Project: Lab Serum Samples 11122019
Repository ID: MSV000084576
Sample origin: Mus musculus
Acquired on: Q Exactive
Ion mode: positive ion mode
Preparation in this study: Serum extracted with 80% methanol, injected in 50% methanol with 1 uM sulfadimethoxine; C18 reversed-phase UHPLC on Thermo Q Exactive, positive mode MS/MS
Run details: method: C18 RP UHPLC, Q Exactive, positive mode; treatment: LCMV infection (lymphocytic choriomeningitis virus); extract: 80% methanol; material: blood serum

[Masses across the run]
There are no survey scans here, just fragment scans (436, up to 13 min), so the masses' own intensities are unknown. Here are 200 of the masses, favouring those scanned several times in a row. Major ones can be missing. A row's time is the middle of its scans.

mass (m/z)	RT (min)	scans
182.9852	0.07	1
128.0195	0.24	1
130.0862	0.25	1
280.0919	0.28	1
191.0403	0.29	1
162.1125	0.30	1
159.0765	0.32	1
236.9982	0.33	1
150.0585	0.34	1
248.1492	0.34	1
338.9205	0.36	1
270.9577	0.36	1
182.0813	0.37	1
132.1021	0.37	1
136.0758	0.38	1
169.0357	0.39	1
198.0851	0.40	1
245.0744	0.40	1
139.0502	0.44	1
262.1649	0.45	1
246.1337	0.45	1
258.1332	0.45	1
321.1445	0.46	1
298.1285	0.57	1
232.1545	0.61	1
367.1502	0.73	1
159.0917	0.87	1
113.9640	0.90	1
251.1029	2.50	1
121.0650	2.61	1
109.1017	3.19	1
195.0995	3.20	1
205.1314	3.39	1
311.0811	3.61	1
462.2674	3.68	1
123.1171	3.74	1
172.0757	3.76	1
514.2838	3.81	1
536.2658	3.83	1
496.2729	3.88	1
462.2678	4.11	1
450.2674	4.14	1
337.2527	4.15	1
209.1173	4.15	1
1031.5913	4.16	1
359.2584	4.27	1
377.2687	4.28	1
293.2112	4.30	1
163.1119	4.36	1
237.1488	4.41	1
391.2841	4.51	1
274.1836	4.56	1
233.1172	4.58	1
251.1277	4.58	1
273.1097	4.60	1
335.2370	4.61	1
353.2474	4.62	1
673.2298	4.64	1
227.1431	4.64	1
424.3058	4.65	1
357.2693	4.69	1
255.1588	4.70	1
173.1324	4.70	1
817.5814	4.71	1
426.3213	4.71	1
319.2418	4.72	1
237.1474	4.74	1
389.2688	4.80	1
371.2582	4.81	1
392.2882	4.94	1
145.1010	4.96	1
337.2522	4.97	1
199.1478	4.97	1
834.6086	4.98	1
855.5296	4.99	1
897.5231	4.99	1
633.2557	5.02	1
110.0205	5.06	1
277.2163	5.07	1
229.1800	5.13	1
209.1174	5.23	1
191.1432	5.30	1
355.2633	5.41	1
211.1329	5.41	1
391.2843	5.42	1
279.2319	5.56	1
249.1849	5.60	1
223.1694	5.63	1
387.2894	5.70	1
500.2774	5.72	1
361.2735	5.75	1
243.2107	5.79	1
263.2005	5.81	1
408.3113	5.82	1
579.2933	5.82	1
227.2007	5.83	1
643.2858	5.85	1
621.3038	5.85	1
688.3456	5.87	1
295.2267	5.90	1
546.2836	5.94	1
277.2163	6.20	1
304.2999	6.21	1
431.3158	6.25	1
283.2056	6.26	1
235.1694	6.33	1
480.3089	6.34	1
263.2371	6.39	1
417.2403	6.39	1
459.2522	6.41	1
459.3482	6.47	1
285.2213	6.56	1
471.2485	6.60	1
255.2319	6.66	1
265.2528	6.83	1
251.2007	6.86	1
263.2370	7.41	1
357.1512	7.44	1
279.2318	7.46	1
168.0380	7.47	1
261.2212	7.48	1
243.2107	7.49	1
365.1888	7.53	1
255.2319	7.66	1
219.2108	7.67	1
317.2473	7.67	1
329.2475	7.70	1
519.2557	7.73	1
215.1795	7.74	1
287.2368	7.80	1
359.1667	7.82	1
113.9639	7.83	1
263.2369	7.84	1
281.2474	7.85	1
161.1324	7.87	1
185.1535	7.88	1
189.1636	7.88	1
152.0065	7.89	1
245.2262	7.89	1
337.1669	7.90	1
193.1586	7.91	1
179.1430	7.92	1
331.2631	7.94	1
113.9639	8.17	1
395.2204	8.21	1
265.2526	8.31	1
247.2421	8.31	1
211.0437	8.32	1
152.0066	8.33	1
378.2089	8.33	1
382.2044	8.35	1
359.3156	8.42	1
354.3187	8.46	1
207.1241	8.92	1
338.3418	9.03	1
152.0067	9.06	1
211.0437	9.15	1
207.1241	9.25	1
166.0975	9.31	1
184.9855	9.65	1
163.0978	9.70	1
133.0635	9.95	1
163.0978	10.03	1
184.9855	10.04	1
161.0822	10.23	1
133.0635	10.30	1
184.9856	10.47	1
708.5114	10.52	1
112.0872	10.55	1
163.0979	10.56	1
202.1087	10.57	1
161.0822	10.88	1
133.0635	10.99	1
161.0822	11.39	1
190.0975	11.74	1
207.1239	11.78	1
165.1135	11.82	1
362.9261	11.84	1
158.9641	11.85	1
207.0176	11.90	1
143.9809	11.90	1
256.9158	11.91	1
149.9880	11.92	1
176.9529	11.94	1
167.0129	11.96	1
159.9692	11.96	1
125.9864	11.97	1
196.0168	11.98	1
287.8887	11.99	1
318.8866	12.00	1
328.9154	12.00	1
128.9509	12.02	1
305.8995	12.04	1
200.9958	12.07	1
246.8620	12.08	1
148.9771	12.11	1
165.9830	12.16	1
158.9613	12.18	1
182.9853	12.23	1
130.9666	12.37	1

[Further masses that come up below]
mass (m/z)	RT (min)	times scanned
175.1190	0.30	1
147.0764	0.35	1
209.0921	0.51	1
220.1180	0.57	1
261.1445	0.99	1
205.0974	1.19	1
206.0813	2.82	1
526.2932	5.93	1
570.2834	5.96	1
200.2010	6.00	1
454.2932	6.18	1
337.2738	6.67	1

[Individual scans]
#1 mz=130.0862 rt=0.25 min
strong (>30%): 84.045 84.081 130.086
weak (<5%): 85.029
Tentatively Pipecolic acid, O=C(O)C1CCCCN1 (C6H11NO2, [M+H]+).
Possible structures for C6H11NO2 [M+H]+ (probability): 0.70 Pipecolic acid, O=C(O)C1CCCCN1; 0.30 something else
Peak assignments: 84.045 = C4H6NO+; 84.081 = C5H10N+; 85.029 = C4H5O2+; 130.086 = C6H12NO2+ (precursor)

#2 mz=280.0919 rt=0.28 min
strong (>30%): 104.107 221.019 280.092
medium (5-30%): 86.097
C8H20NO6P, seen as [M+Na]+; assigned to Glycero-3-phosphocholine, C[N+](C)(C)CCOP(=O)([O-])OCC(O)CO. Class: Glycerophospholipids.
Possible structures for C8H20NO6P [M+Na]+ (probability): 0.98 Glycero-3-phosphocholine, C[N+](C)(C)CCOP(=O)([O-])OCC(O)CO; 0.02 something else
Peak assignments: 86.097 = C5H12N+; 104.107 = C5H14NO+ choline; 221.019 = C5H11NaO6P+ (piece *CCOP(=O)([O-])OCC(O)CO); 280.092 = C8H20NNaO6P+ (precursor)

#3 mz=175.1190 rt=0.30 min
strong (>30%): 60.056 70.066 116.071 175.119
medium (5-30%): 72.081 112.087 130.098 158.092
[M+H]+, C6H14N4O2, N=C(N)NCCCC(N)C(=O)O, Arginine [level 2].
Peak assignments: 70.066 = C4H8N+; 72.081 = C4H10N+; 112.087 = C5H10N3+; 116.071 = C5H10NO2+ (piece *CCCC(N)C(=O)O); 130.098 = C5H12N3O+; 158.092 = C6H12N3O2+; 175.119 = C6H15N4O2+ (precursor)

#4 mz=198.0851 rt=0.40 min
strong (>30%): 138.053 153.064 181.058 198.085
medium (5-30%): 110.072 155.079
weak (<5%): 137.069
Neutral formula C6H13N3O3 ([M+Na]+); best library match Citrulline, SMILES NC(=O)NCCCC(N)C(=O)O.
Peak assignments: 137.069 = C5H10N2NaO+; 138.053 = C5H9NNaO2+; 153.064 = C5H10N2NaO2+; 155.079 = C5H12N2NaO2+; 181.058 = C6H10N2NaO3+; 198.085 = C6H13N3NaO3+ (precursor)

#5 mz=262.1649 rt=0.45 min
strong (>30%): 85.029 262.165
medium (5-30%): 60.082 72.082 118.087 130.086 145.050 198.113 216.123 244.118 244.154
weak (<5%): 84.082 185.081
acylcarnitine; CAR 5:0;O; C12H23NO5; [M+H]+.
Peak assignments: 60.082 = C3H10N+; 72.082 = C4H10N+; 84.082 = C5H10N+; 85.029 = C4H5O2+; 118.087 = C5H12NO2+; 130.086 = C6H12NO2+; 145.050 = C6H9O4+; 185.081 = C9H13O4+; 198.113 = C10H16NO3+; 216.123 = C10H18NO4+; 244.154 = C12H22NO4+; 262.165 = C12H24NO5+ (precursor)

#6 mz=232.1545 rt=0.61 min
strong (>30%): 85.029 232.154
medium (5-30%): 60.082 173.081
[M]+ of CAR 4:0, C11H22NO4; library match, given at the level the spectrum supports.
Peak assignments: 60.082 = C3H10N+; 85.029 = C4H5O2+; 173.081 = C8H13O4+; 232.154 = C11H22NO4+ (precursor)

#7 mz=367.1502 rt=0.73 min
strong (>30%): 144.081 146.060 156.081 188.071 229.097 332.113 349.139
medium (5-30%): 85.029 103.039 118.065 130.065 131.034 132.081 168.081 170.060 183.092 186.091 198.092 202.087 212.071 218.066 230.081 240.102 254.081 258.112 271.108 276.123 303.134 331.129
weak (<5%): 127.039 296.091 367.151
Tentative: 1-beta-D-Glucopyranosyl-L-tryptophan (C17H22N2O7, [M+H]+), NC(Cc1cn(C2OC(CO)C(O)C(O)C2O)c2ccccc12)C(=O)O, or a close isomer.
Peak assignments: 85.029 = C4H5O2+; 118.065 = C8H8N+; 130.065 = C9H8N+; 132.081 = C9H10N+; 144.081 = C10H10N+; 146.060 = C9H8NO+; 156.081 = C11H10N+; 168.081 = C12H10N+; 170.060 = C11H8NO+; 183.092 = C12H11N2+; 186.091 = C12H12NO+; 188.071 = C11H10NO2+; 198.092 = C13H12NO+; 202.087 = C12H12NO2+; 218.066 = C8H12NO6+; 229.097 = C13H13N2O2+; 230.081 = C13H12NO3+; 240.102 = C15H14NO2+; 276.123 = C15H18NO4+; 332.113 = C17H18NO6+; 367.151 = C17H23N2O7+ (precursor)

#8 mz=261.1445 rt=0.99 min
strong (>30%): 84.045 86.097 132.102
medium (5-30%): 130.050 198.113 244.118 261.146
Level 2: gamma-Glutamylleucine | C11H20N2O5 | [M+H]+ | CC(C)CC(N=C(O)CCC(N)C(=O)O)C(=O)O Regioisomers cannot be ruled out by MS2. (Organic acids and derivatives > Carboxylic acids and derivatives).
Peak assignments: 84.045 = C4H6NO+; 86.097 = C5H12N+; 130.050 = C5H8NO3+; 132.102 = C6H14NO2+; 198.113 = C10H16NO3+; 244.118 = C11H18NO5+; 261.146 = C11H21N2O5+ (precursor)

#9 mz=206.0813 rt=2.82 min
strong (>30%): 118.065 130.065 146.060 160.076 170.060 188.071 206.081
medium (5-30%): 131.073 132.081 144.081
Indolelactic acid, C11H11NO3, [M+H]+, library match (level 2). SMILES O=C(O)C(O)Cc1c[nH]c2ccccc12. (Organoheterocyclic compounds / Indoles and derivatives).
Peak assignments: 118.065 = C8H8N+ (piece *c1c[nH]c2ccccc12); 130.065 = C9H8N+ indolylmethyl (quinolinium); 132.081 = C9H10N+ (piece *Cc1c[nH]c2ccccc12); 144.081 = C10H10N+; 146.060 = C9H8NO+; 160.076 = C10H10NO+; 170.060 = C11H8NO+; 188.071 = C11H10NO2+; 206.081 = C11H12NO3+ (precursor)

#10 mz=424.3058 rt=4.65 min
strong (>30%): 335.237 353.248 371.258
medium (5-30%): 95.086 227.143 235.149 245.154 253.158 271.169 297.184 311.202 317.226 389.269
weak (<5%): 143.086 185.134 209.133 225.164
Tentatively 7-Ketodeoxycholic acid, CC(CCC(=O)O)C1CCC2C3C(=O)CC4CC(O)CCC4(C)C3CC(O)C12C (C24H38O5, [M+NH4]+).

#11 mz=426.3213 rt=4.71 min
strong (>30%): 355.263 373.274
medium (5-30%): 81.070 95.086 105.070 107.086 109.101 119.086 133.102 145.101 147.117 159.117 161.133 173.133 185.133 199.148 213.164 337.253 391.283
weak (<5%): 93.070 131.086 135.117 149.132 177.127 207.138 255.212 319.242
Likely Muricholic acid, CC(CCC(=O)O)C1CCC2C3C(O)C(O)C4CC(O)CCC4(C)C3CCC12C (C24H40O5, [M+NH4]+). Class: Steroids and steroid derivatives.
Possible structures for C24H40O5 [M+NH4]+ (probability): 0.72 Muricholic acid, CC(CCC(=O)O)C1CCC2C3C(O)C(O)C4CC(O)CCC4(C)C3CCC12C; 0.05 CC(CCC(=O)O)C1CCC2C3C(O)CC4CC(O)CCC4(C)C3C(O)CC12C; 0.23 something else
Peak assignments: 81.070 = C6H9+; 93.070 = C7H9+; 95.086 = C7H11+; 105.070 = C8H9+; 107.086 = C8H11+; 109.101 = C8H13+; 119.086 = C9H11+; 131.086 = C10H11+; 133.102 = C10H13+; 135.117 = C10H15+; 145.101 = C11H13+; 147.117 = C11H15+; 149.132 = C11H17+; 159.117 = C12H15+; 161.133 = C12H17+; 173.133 = C13H17+; 177.127 = C12H17O+; 185.133 = C14H17+; 199.148 = C15H19+; 207.138 = C13H19O2+; 213.164 = C16H21+; 337.253 = C24H33O+; 355.263 = C24H35O2+; 373.274 = C24H37O3+

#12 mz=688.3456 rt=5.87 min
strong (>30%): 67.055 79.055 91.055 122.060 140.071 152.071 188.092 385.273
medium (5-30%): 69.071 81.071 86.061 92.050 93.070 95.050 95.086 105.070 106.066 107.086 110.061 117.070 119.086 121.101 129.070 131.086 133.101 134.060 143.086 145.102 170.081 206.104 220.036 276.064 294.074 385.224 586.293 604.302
Tentatively CCC=CCC=CCC=CCC=CCC=CCC=CCCC(=O)OC(CO)COP(=O)(O)OCCNCC1(O)OCC(O)C(O)C1O or a related isomer (C33H54NO12P, [M+H]+).
Peak assignments: 67.055 = C5H7+; 69.071 = C5H9+; 79.055 = C6H7+; 81.071 = C6H9+; 86.061 = C4H8NO+; 91.055 = C7H7+; 92.050 = C6H6N+; 93.070 = C7H9+; 95.050 = C6H7O+; 95.086 = C7H11+; 105.070 = C8H9+; 106.066 = C7H8N+; 107.086 = C8H11+; 110.061 = C6H8NO+; 117.070 = C9H9+; 119.086 = C9H11+; 121.101 = C9H13+; 122.060 = C7H8NO+; 129.070 = C10H9+; 131.086 = C10H11+; 133.101 = C10H13+; 134.060 = C8H8NO+; 140.071 = C7H10NO2+; 143.086 = C11H11+; 145.102 = C11H13+; 152.071 = C8H10NO2+; 170.081 = C8H12NO3+; 188.092 = C8H14NO4+; 206.104 = C8H16NO5+; 220.036 = C11H8O5+•; 276.064 = C10H15NO6P+; 294.074 = C10H17NO7P+; 385.224 = C20H33O7+; 385.273 = C18H42O6P+; 586.293 = C32H45NO7P+; 604.302 = C29H49O11P+•

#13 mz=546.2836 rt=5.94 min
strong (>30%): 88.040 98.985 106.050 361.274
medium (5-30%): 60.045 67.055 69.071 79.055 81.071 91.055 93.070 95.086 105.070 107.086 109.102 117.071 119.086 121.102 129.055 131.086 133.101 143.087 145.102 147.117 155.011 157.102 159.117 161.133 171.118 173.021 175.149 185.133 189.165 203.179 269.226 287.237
A weak lead: LPS 20:4, C26H44NO9P, [M+H]+.
Peak assignments: 60.045 = C2H6NO+; 67.055 = C5H7+; 69.071 = C5H9+; 79.055 = C6H7+; 81.071 = C6H9+; 88.040 = C3H6NO2+; 91.055 = C7H7+; 93.070 = C7H9+; 95.086 = C7H11+; 98.985 = H4O4P+; 105.070 = C8H9+; 106.050 = C3H8NO3+; 107.086 = C8H11+; 109.102 = C8H13+; 117.071 = C9H9+; 119.086 = C9H11+; 121.102 = C9H13+; 129.055 = C6H9O3+; 131.086 = C10H11+; 133.101 = C10H13+; 143.087 = C11H11+; 145.102 = C11H13+; 147.117 = C11H15+; 155.011 = C3H8O5P+; 157.102 = C12H13+; 159.117 = C12H15+; 161.133 = C12H17+; 171.118 = C13H15+; 173.021 = C3H10O6P+; 175.149 = C13H19+; 185.133 = C14H17+; 189.165 = C14H21+; 203.179 = C15H23+; 287.237 = C20H31O+; 361.274 = C23H37O3+

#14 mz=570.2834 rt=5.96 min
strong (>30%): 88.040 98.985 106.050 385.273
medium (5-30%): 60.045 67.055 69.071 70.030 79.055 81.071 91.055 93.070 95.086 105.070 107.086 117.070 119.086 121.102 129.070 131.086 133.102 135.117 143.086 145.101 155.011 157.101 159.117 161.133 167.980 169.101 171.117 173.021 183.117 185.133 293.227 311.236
A weak lead: LPS 22:6, C28H44NO9P, [M+H]+.
Peak assignments: 60.045 = C2H6NO+; 67.055 = C5H7+; 69.071 = C5H9+; 70.030 = C3H4NO+; 79.055 = C6H7+; 81.071 = C6H9+; 88.040 = C3H6NO2+; 91.055 = C7H7+; 93.070 = C7H9+; 95.086 = C7H11+; 98.985 = H4O4P+; 105.070 = C8H9+; 106.050 = C3H8NO3+; 107.086 = C8H11+; 117.070 = C9H9+; 119.086 = C9H11+; 121.102 = C9H13+; 129.070 = C10H9+; 131.086 = C10H11+; 133.102 = C10H13+; 135.117 = C10H15+; 143.086 = C11H11+; 145.101 = C11H13+; 155.011 = C3H8O5P+; 157.101 = C12H13+; 159.117 = C12H15+; 161.133 = C12H17+; 169.101 = C13H13+; 171.117 = C13H15+; 173.021 = C3H10O6P+; 183.117 = C14H15+; 185.133 = C14H17+; 293.227 = C22H29+; 311.236 = C15H36O4P+

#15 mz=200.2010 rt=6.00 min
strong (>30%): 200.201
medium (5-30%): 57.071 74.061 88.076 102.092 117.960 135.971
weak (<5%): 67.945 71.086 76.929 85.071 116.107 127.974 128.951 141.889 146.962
[M+H]+ of C12H25NO; probably Dodecanamide, CCCCCCCCCCCC(N)=O or a near isomer.
Peak assignments: 57.071 = C4H9+; 71.086 = C5H11+; 74.061 = C3H8NO+; 88.076 = C4H10NO+; 102.092 = C5H12NO+; 116.107 = C6H14NO+; 200.201 = C12H26NO+ (precursor)

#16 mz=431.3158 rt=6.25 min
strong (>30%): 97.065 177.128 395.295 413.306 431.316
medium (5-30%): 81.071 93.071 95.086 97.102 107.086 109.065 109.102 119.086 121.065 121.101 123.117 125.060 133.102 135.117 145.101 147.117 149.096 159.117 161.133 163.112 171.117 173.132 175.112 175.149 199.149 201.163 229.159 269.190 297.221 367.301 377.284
C27H42O4, seen as [M+H]+; assigned to CC(CCCC(C)C1CCC2C3C(O)CC4=CC(=O)CCC4(C)C3CCC12C)C(=O)O. Class: Steroids and steroid derivatives.
Possible structures for C27H42O4 [M+H]+ (probability): 0.95 CC(CCCC(C)C1CCC2C3C(O)CC4=CC(=O)CCC4(C)C3CCC12C)C(=O)O; 0.05 something else
Peak assignments: 81.071 = C6H9+; 93.071 = C7H9+; 95.086 = C7H11+; 97.065 = C6H9O+; 97.102 = C7H13+; 107.086 = C8H11+; 109.065 = C7H9O+; 109.102 = C8H13+; 119.086 = C9H11+; 121.065 = C8H9O+; 121.101 = C9H13+; 123.117 = C9H15+; 125.060 = C7H9O2+; 133.102 = C10H13+; 135.117 = C10H15+; 145.101 = C11H13+; 147.117 = C11H15+; 149.096 = C10H13O+; 159.117 = C12H15+; 161.133 = C12H17+; 163.112 = C11H15O+; 171.117 = C13H15+; 173.132 = C13H17+; 175.112 = C12H15O+; 175.149 = C13H19+; 177.128 = C12H17O+; 199.149 = C15H19+; 229.159 = C16H21O+; 269.190 = C19H25O+; 367.301 = C26H39O+; 395.295 = C27H39O2+; 413.306 = C27H41O3+; 431.316 = C27H43O4+ (precursor)

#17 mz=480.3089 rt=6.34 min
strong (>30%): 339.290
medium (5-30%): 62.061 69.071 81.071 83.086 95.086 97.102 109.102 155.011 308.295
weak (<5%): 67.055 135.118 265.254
LPE 18:1, C23H46NO7P, [M+H]+; lysophosphatidylethanolamine by its class-specific fragments.
Peak assignments: 62.061 = C2H8NO+; 67.055 = C5H7+; 69.071 = C5H9+; 81.071 = C6H9+; 83.086 = C6H11+; 95.086 = C7H11+; 97.102 = C7H13+; 109.102 = C8H13+; 135.118 = C10H15+; 155.011 = C3H8O5P+; 265.254 = C18H33O+; 308.295 = C20H38NO+; 339.290 = C21H39O3+

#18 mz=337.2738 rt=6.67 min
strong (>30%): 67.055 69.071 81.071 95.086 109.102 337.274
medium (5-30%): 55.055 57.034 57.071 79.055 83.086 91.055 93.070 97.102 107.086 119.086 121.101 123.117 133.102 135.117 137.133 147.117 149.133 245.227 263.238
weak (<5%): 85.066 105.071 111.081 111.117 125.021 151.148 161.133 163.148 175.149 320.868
[M+H-H2O]+ of MG 18:2, C21H38O4.
Peak assignments: 55.055 = C4H7+; 57.034 = C3H5O+; 57.071 = C4H9+; 67.055 = C5H7+; 69.071 = C5H9+; 79.055 = C6H7+; 81.071 = C6H9+; 83.086 = C6H11+; 85.066 = C5H9O+; 91.055 = C7H7+; 93.070 = C7H9+; 95.086 = C7H11+; 97.102 = C7H13+; 105.071 = C8H9+; 107.086 = C8H11+; 109.102 = C8H13+; 111.081 = C7H11O+; 111.117 = C8H15+; 119.086 = C9H11+; 121.101 = C9H13+; 123.117 = C9H15+; 133.102 = C10H13+; 135.117 = C10H15+; 137.133 = C10H17+; 147.117 = C11H15+; 149.133 = C11H17+; 151.148 = C11H19+; 161.133 = C12H17+; 163.148 = C12H19+; 175.149 = C13H19+; 245.227 = C18H29+; 263.238 = C18H31O+; 337.274 = C21H37O3+ (precursor)

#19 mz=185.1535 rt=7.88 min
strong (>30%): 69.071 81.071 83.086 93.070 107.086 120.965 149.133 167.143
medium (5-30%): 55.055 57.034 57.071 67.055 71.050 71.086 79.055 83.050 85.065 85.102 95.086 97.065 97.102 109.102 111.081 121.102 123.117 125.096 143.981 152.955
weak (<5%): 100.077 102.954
[M+H]+ of C11H20O2; probably delta-Undecalactone, CCCCCCC1CCCC(=O)O1 or a near isomer.
Possible structures (probability): 0.15 delta-Undecalactone, CCCCCCC1CCCC(=O)O1 as [M+H]+; 0.06 11-hydroxyundecanoic acid, O=C(O)CCCCCCCCCCO as [M+H-H2O]+; 0.04 CCCCCCC1(C)CCC(=O)O1 as [M+H]+; 0.75 something else
Peak assignments: 55.055 = C4H7+; 57.034 = C3H5O+; 57.071 = C4H9+; 67.055 = C5H7+; 69.071 = C5H9+; 71.050 = C4H7O+; 71.086 = C5H11+; 79.055 = C6H7+; 81.071 = C6H9+; 83.050 = C5H7O+; 83.086 = C6H11+; 85.065 = C5H9O+; 85.102 = C6H13+; 93.070 = C7H9+; 95.086 = C7H11+; 97.065 = C6H9O+; 97.102 = C7H13+; 107.086 = C8H11+; 109.102 = C8H13+; 111.081 = C7H11O+; 121.102 = C9H13+; 123.117 = C9H15+; 125.096 = C8H13O+; 149.133 = C11H17+; 167.143 = C11H19O+

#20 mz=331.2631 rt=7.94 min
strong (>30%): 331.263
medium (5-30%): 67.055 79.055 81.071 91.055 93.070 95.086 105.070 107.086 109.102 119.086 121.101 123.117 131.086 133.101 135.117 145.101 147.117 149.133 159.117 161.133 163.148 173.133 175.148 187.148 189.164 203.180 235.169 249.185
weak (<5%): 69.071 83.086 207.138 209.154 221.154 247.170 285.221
A weak lead: FA 22:4;O, C22H36O3, [M+H-H2O]+.
Peak assignments: 67.055 = C5H7+; 69.071 = C5H9+; 79.055 = C6H7+; 81.071 = C6H9+; 83.086 = C6H11+; 91.055 = C7H7+; 93.070 = C7H9+; 95.086 = C7H11+; 105.070 = C8H9+; 107.086 = C8H11+; 109.102 = C8H13+; 119.086 = C9H11+; 121.101 = C9H13+; 123.117 = C9H15+; 131.086 = C10H11+; 133.101 = C10H13+; 135.117 = C10H15+; 145.101 = C11H13+; 147.117 = C11H15+; 149.133 = C11H17+; 159.117 = C12H15+; 161.133 = C12H17+; 163.148 = C12H19+; 173.133 = C13H17+; 175.148 = C13H19+; 187.148 = C14H19+; 189.164 = C14H21+; 203.180 = C15H23+; 207.138 = C13H19O2+; 209.154 = C13H21O2+; 221.154 = C14H21O2+; 235.169 = C15H23O2+; 247.170 = C16H23O2+; 249.185 = C16H25O2+; 285.221 = C20H29O+; 331.263 = C22H35O2+ (precursor)

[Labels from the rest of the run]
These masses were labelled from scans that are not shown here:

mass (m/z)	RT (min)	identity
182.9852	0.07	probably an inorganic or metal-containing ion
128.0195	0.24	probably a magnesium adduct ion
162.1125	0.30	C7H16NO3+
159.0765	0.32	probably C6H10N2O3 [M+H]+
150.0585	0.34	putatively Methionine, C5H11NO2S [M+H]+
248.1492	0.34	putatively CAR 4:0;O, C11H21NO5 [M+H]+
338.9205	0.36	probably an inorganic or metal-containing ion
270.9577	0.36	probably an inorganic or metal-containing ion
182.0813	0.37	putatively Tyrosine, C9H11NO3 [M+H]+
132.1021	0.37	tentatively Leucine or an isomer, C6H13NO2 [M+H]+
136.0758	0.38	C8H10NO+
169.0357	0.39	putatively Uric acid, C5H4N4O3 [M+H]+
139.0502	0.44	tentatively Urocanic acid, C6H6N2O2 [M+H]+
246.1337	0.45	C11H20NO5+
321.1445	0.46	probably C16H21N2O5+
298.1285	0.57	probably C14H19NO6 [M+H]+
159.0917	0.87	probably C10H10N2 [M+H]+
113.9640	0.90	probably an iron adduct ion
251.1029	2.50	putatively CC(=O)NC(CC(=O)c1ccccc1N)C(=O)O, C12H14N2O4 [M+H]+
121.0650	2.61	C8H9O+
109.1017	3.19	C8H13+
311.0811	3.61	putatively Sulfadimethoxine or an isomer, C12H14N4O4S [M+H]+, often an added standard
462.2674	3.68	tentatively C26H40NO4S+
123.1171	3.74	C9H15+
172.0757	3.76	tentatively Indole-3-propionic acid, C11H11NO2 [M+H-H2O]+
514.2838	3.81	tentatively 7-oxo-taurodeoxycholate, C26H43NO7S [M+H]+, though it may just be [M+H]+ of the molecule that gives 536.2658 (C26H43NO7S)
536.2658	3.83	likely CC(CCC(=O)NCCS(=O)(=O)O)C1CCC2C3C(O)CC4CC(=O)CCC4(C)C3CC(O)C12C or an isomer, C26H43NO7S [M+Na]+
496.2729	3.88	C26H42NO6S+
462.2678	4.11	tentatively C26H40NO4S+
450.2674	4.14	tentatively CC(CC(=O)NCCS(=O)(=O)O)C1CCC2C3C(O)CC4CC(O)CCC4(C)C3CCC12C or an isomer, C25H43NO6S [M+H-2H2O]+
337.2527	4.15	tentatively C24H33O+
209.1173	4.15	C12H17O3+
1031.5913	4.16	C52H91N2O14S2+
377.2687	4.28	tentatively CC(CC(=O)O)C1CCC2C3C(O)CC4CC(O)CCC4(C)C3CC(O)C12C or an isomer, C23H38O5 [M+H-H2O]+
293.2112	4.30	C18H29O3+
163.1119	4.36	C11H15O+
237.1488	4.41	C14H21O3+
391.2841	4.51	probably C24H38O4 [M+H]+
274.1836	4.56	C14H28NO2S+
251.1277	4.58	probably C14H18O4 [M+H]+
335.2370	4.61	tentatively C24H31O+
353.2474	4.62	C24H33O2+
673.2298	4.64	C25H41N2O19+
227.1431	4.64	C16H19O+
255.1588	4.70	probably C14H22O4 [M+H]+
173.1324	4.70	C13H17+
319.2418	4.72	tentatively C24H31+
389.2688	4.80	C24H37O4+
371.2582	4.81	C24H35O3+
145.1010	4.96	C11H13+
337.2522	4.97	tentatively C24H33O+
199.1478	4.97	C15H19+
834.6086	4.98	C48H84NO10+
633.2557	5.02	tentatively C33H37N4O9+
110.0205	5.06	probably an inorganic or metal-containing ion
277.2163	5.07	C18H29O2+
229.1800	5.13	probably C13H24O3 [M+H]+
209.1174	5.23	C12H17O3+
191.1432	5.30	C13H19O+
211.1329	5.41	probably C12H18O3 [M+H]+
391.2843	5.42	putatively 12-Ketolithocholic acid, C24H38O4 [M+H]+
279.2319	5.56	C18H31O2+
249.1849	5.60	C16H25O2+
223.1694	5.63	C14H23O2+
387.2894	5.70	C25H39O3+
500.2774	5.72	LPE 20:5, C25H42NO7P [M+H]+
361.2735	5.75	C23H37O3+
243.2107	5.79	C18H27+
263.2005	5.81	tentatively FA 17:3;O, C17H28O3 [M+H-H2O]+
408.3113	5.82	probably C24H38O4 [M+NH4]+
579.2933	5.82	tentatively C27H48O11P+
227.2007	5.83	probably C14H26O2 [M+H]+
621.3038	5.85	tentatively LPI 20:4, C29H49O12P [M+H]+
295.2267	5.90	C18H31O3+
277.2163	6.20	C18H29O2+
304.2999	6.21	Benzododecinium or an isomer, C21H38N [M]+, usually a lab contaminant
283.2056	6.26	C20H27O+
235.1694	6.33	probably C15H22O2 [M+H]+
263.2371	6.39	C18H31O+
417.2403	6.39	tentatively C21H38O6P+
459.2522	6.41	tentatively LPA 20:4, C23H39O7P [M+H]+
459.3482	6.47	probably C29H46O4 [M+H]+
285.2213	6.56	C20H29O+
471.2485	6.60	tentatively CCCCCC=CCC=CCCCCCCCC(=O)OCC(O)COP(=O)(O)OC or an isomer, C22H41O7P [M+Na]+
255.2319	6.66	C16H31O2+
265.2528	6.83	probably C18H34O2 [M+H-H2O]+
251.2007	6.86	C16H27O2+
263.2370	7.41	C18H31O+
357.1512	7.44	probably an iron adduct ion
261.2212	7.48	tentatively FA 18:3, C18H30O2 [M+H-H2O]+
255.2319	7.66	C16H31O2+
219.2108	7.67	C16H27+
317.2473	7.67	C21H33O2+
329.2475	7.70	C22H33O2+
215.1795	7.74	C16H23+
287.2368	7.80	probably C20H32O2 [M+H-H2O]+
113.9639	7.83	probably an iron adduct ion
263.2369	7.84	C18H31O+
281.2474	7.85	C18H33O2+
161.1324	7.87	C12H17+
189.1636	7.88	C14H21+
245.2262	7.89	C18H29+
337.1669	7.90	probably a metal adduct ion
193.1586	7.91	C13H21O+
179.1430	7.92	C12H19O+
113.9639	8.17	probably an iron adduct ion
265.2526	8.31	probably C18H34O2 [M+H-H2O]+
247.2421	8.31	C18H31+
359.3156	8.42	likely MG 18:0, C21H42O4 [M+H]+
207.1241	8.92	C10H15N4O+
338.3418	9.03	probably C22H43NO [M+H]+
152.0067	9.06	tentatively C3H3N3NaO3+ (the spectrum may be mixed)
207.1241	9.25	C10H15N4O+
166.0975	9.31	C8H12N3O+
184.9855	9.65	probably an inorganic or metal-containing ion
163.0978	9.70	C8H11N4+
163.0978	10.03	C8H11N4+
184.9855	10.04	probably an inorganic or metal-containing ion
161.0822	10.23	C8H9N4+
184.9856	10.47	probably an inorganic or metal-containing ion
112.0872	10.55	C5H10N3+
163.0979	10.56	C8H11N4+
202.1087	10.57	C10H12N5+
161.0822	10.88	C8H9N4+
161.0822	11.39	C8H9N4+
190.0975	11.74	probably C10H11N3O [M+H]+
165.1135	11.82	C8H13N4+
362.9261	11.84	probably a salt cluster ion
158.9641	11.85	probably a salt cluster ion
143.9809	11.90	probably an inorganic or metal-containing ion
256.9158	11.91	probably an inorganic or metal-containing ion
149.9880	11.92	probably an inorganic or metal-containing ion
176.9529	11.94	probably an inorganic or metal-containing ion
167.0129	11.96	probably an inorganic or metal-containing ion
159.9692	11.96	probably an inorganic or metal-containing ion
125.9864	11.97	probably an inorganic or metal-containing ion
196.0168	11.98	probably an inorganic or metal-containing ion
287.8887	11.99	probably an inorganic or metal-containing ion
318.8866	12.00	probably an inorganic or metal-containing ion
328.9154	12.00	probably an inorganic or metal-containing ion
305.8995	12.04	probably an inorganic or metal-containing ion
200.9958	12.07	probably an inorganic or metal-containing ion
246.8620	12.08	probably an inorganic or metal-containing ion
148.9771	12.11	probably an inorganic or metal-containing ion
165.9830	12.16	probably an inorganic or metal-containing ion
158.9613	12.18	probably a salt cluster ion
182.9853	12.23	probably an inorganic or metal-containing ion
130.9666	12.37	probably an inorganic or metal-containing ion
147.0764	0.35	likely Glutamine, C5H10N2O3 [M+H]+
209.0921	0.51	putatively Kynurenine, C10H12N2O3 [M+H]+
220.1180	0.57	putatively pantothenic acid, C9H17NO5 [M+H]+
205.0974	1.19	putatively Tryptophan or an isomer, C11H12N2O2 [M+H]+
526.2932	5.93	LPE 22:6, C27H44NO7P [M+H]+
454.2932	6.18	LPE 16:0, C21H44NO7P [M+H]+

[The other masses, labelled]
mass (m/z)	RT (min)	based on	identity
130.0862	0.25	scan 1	tentatively Pipecolic acid, C6H11NO2 [M+H]+
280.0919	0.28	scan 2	Glycero-3-phosphocholine, C8H20NO6P [M+Na]+
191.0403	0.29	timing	probably [M+2Na-H]+ of the molecule that gives 147.0764 (likely Glutamine)
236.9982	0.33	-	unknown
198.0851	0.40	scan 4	putatively Citrulline, C6H13N3O3 [M+Na]+
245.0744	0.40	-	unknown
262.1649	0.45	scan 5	CAR 5:0;O, C12H23NO5 [M+H]+
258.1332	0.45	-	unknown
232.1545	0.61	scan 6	putatively CAR 4:0, C11H22NO4 [M]+
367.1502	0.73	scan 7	tentatively 1-beta-D-Glucopyranosyl-L-tryptophan or an isomer, C17H22N2O7 [M+H]+
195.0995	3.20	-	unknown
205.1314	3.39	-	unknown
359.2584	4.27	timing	probably [M+H-2H2O]+ of the molecule that gives 377.2687 (C23H38O5)
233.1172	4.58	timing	probably [M+H-H2O]+ of the molecule that gives 251.1277 (C14H18O4)
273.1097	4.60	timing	probably [M+Na]+ of the molecule that gives 251.1277 (C14H18O4)
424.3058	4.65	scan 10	tentatively 7-Ketodeoxycholic acid, C24H38O5 [M+NH4]+
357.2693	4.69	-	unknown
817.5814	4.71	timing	probably [2M+H]+ of the molecule that gives 426.3213 (likely Muricholic acid)
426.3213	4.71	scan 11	likely Muricholic acid, C24H40O5 [M+NH4]+
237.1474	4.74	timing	probably [M+H-H2O]+ of the molecule that gives 255.1588 (C14H22O4)
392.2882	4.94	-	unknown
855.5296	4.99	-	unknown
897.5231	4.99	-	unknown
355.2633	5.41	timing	probably [M+H-2H2O]+ of the molecule that gives 391.2843 (putatively 12-Ketolithocholic acid)
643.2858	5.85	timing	probably [M+Na]+ of the molecule that gives 621.3038 (tentatively LPI 20:4)
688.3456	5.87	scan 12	tentatively CCC=CCC=CCC=CCC=CCC=CCC=CCCC(=O)OC(CO)COP(=O)(O)OCCNCC1(O)OCC(O)C(O)C1O or an isomer, C33H54NO12P [M+H]+
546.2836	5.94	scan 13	tentatively LPS 20:4, C26H44NO9P [M+H]+
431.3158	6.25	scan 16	CC(CCCC(C)C1CCC2C3C(O)CC4=CC(=O)CCC4(C)C3CCC12C)C(=O)O, C27H42O4 [M+H]+
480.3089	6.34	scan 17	LPE 18:1, C23H46NO7P [M+H]+
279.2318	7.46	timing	probably [M+H]+ of the molecule that gives 261.2212 (tentatively FA 18:3)
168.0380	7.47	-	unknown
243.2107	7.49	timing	probably [M+H-2H2O]+ of the molecule that gives 261.2212 (tentatively FA 18:3)
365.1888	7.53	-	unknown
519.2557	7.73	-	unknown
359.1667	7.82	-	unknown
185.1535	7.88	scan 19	likely delta-Undecalactone or an isomer, C11H20O2 [M+H]+
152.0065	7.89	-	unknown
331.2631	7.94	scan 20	tentatively FA 22:4;O, C22H36O3 [M+H-H2O]+
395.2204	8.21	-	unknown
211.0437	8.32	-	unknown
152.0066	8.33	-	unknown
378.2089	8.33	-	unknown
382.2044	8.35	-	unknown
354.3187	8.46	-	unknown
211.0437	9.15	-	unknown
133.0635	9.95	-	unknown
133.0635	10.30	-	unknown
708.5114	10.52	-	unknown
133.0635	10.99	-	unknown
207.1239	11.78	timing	probably [M+NH4]+ of the molecule that gives 190.0975 (C10H11N3O)
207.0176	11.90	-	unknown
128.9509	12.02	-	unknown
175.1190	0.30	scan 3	putatively Arginine, C6H14N4O2 [M+H]+
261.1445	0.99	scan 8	putatively gamma-Glutamylleucine or an isomer, C11H20N2O5 [M+H]+
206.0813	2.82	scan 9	putatively Indolelactic acid, C11H11NO3 [M+H]+
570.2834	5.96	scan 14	tentatively LPS 22:6, C28H44NO9P [M+H]+
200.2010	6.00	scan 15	likely Dodecanamide or an isomer, C12H25NO [M+H]+, usually a lab contaminant
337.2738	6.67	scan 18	MG 18:2, C21H38O4 [M+H-H2O]+

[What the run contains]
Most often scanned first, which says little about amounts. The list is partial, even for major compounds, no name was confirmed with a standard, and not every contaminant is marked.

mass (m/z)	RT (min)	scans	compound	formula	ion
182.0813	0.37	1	putatively Tyrosine	C9H11NO3	[M+H]+
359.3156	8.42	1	likely MG 18:0	C21H42O4	[M+H]+
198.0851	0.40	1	putatively Citrulline	C6H13N3O3	[M+Na]+
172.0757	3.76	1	tentatively Indole-3-propionic acid	C11H11NO2	[M+H-H2O]+
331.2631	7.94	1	tentatively FA 22:4;O	C22H36O3	[M+H-H2O]+
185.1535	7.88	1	likely delta-Undecalactone or an isomer	C11H20O2	[M+H]+
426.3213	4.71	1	likely Muricholic acid	C24H40O5	[M+NH4]+
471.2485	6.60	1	tentatively CCCCCC=CCC=CCCCCCCCC(=O)OCC(O)COP(=O)(O)OC or an isomer	C22H41O7P	[M+Na]+
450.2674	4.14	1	tentatively CC(CC(=O)NCCS(=O)(=O)O)C1CCC2C3C(O)CC4CC(O)CCC4(C)C3CCC12C or an isomer	C25H43NO6S	[M+H-2H2O]+
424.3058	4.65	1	tentatively 7-Ketodeoxycholic acid	C24H38O5	[M+NH4]+
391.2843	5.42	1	putatively 12-Ketolithocholic acid	C24H38O4	[M+H]+
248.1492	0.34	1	putatively CAR 4:0;O	C11H21NO5	[M+H]+
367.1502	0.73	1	tentatively 1-beta-D-Glucopyranosyl-L-tryptophan or an isomer	C17H22N2O7	[M+H]+
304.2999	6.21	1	Benzododecinium or an isomer, usually a lab contaminant	C21H38N	[M]+
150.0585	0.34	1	putatively Methionine	C5H11NO2S	[M+H]+
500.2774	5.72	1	LPE 20:5	C25H42NO7P	[M+H]+
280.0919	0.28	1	Glycero-3-phosphocholine	C8H20NO6P	[M+Na]+
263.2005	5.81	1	tentatively FA 17:3;O	C17H28O3	[M+H-H2O]+
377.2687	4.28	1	tentatively CC(CC(=O)O)C1CCC2C3C(O)CC4CC(O)CCC4(C)C3CC(O)C12C or an isomer	C23H38O5	[M+H-H2O]+
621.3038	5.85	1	tentatively LPI 20:4	C29H49O12P	[M+H]+
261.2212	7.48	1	tentatively FA 18:3	C18H30O2	[M+H-H2O]+
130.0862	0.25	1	tentatively Pipecolic acid	C6H11NO2	[M+H]+
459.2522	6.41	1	tentatively LPA 20:4	C23H39O7P	[M+H]+
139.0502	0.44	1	tentatively Urocanic acid	C6H6N2O2	[M+H]+
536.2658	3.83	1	likely CC(CCC(=O)NCCS(=O)(=O)O)C1CCC2C3C(O)CC4CC(=O)CCC4(C)C3CC(O)C12C or an isomer	C26H43NO7S	[M+Na]+
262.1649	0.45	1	CAR 5:0;O	C12H23NO5	[M+H]+
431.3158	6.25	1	CC(CCCC(C)C1CCC2C3C(O)CC4=CC(=O)CCC4(C)C3CCC12C)C(=O)O	C27H42O4	[M+H]+
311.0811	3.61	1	putatively Sulfadimethoxine or an isomer, often an added standard	C12H14N4O4S	[M+H]+
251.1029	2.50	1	putatively CC(=O)NC(CC(=O)c1ccccc1N)C(=O)O	C12H14N2O4	[M+H]+
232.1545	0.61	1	putatively CAR 4:0	C11H22NO4	[M]+
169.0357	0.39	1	putatively Uric acid	C5H4N4O3	[M+H]+
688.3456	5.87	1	tentatively CCC=CCC=CCC=CCC=CCC=CCC=CCCC(=O)OC(CO)COP(=O)(O)OCCNCC1(O)OCC(O)C(O)C1O or an isomer	C33H54NO12P	[M+H]+
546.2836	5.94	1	tentatively LPS 20:4	C26H44NO9P	[M+H]+
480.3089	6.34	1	LPE 18:1	C23H46NO7P	[M+H]+
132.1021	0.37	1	tentatively Leucine or an isomer	C6H13NO2	[M+H]+
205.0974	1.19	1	putatively Tryptophan or an isomer	C11H12N2O2	[M+H]+
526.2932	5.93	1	LPE 22:6	C27H44NO7P	[M+H]+
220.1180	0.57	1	putatively pantothenic acid	C9H17NO5	[M+H]+
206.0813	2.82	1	putatively Indolelactic acid	C11H11NO3	[M+H]+
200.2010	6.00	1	likely Dodecanamide or an isomer, usually a lab contaminant	C12H25NO	[M+H]+
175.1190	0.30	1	putatively Arginine	C6H14N4O2	[M+H]+
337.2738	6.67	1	MG 18:2	C21H38O4	[M+H-H2O]+
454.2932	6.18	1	LPE 16:0	C21H44NO7P	[M+H]+
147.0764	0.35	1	likely Glutamine	C5H10N2O3	[M+H]+
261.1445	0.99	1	putatively gamma-Glutamylleucine or an isomer	C11H20N2O5	[M+H]+
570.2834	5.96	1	tentatively LPS 22:6	C28H44NO9P	[M+H]+
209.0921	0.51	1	putatively Kynurenine	C10H12N2O3	[M+H]+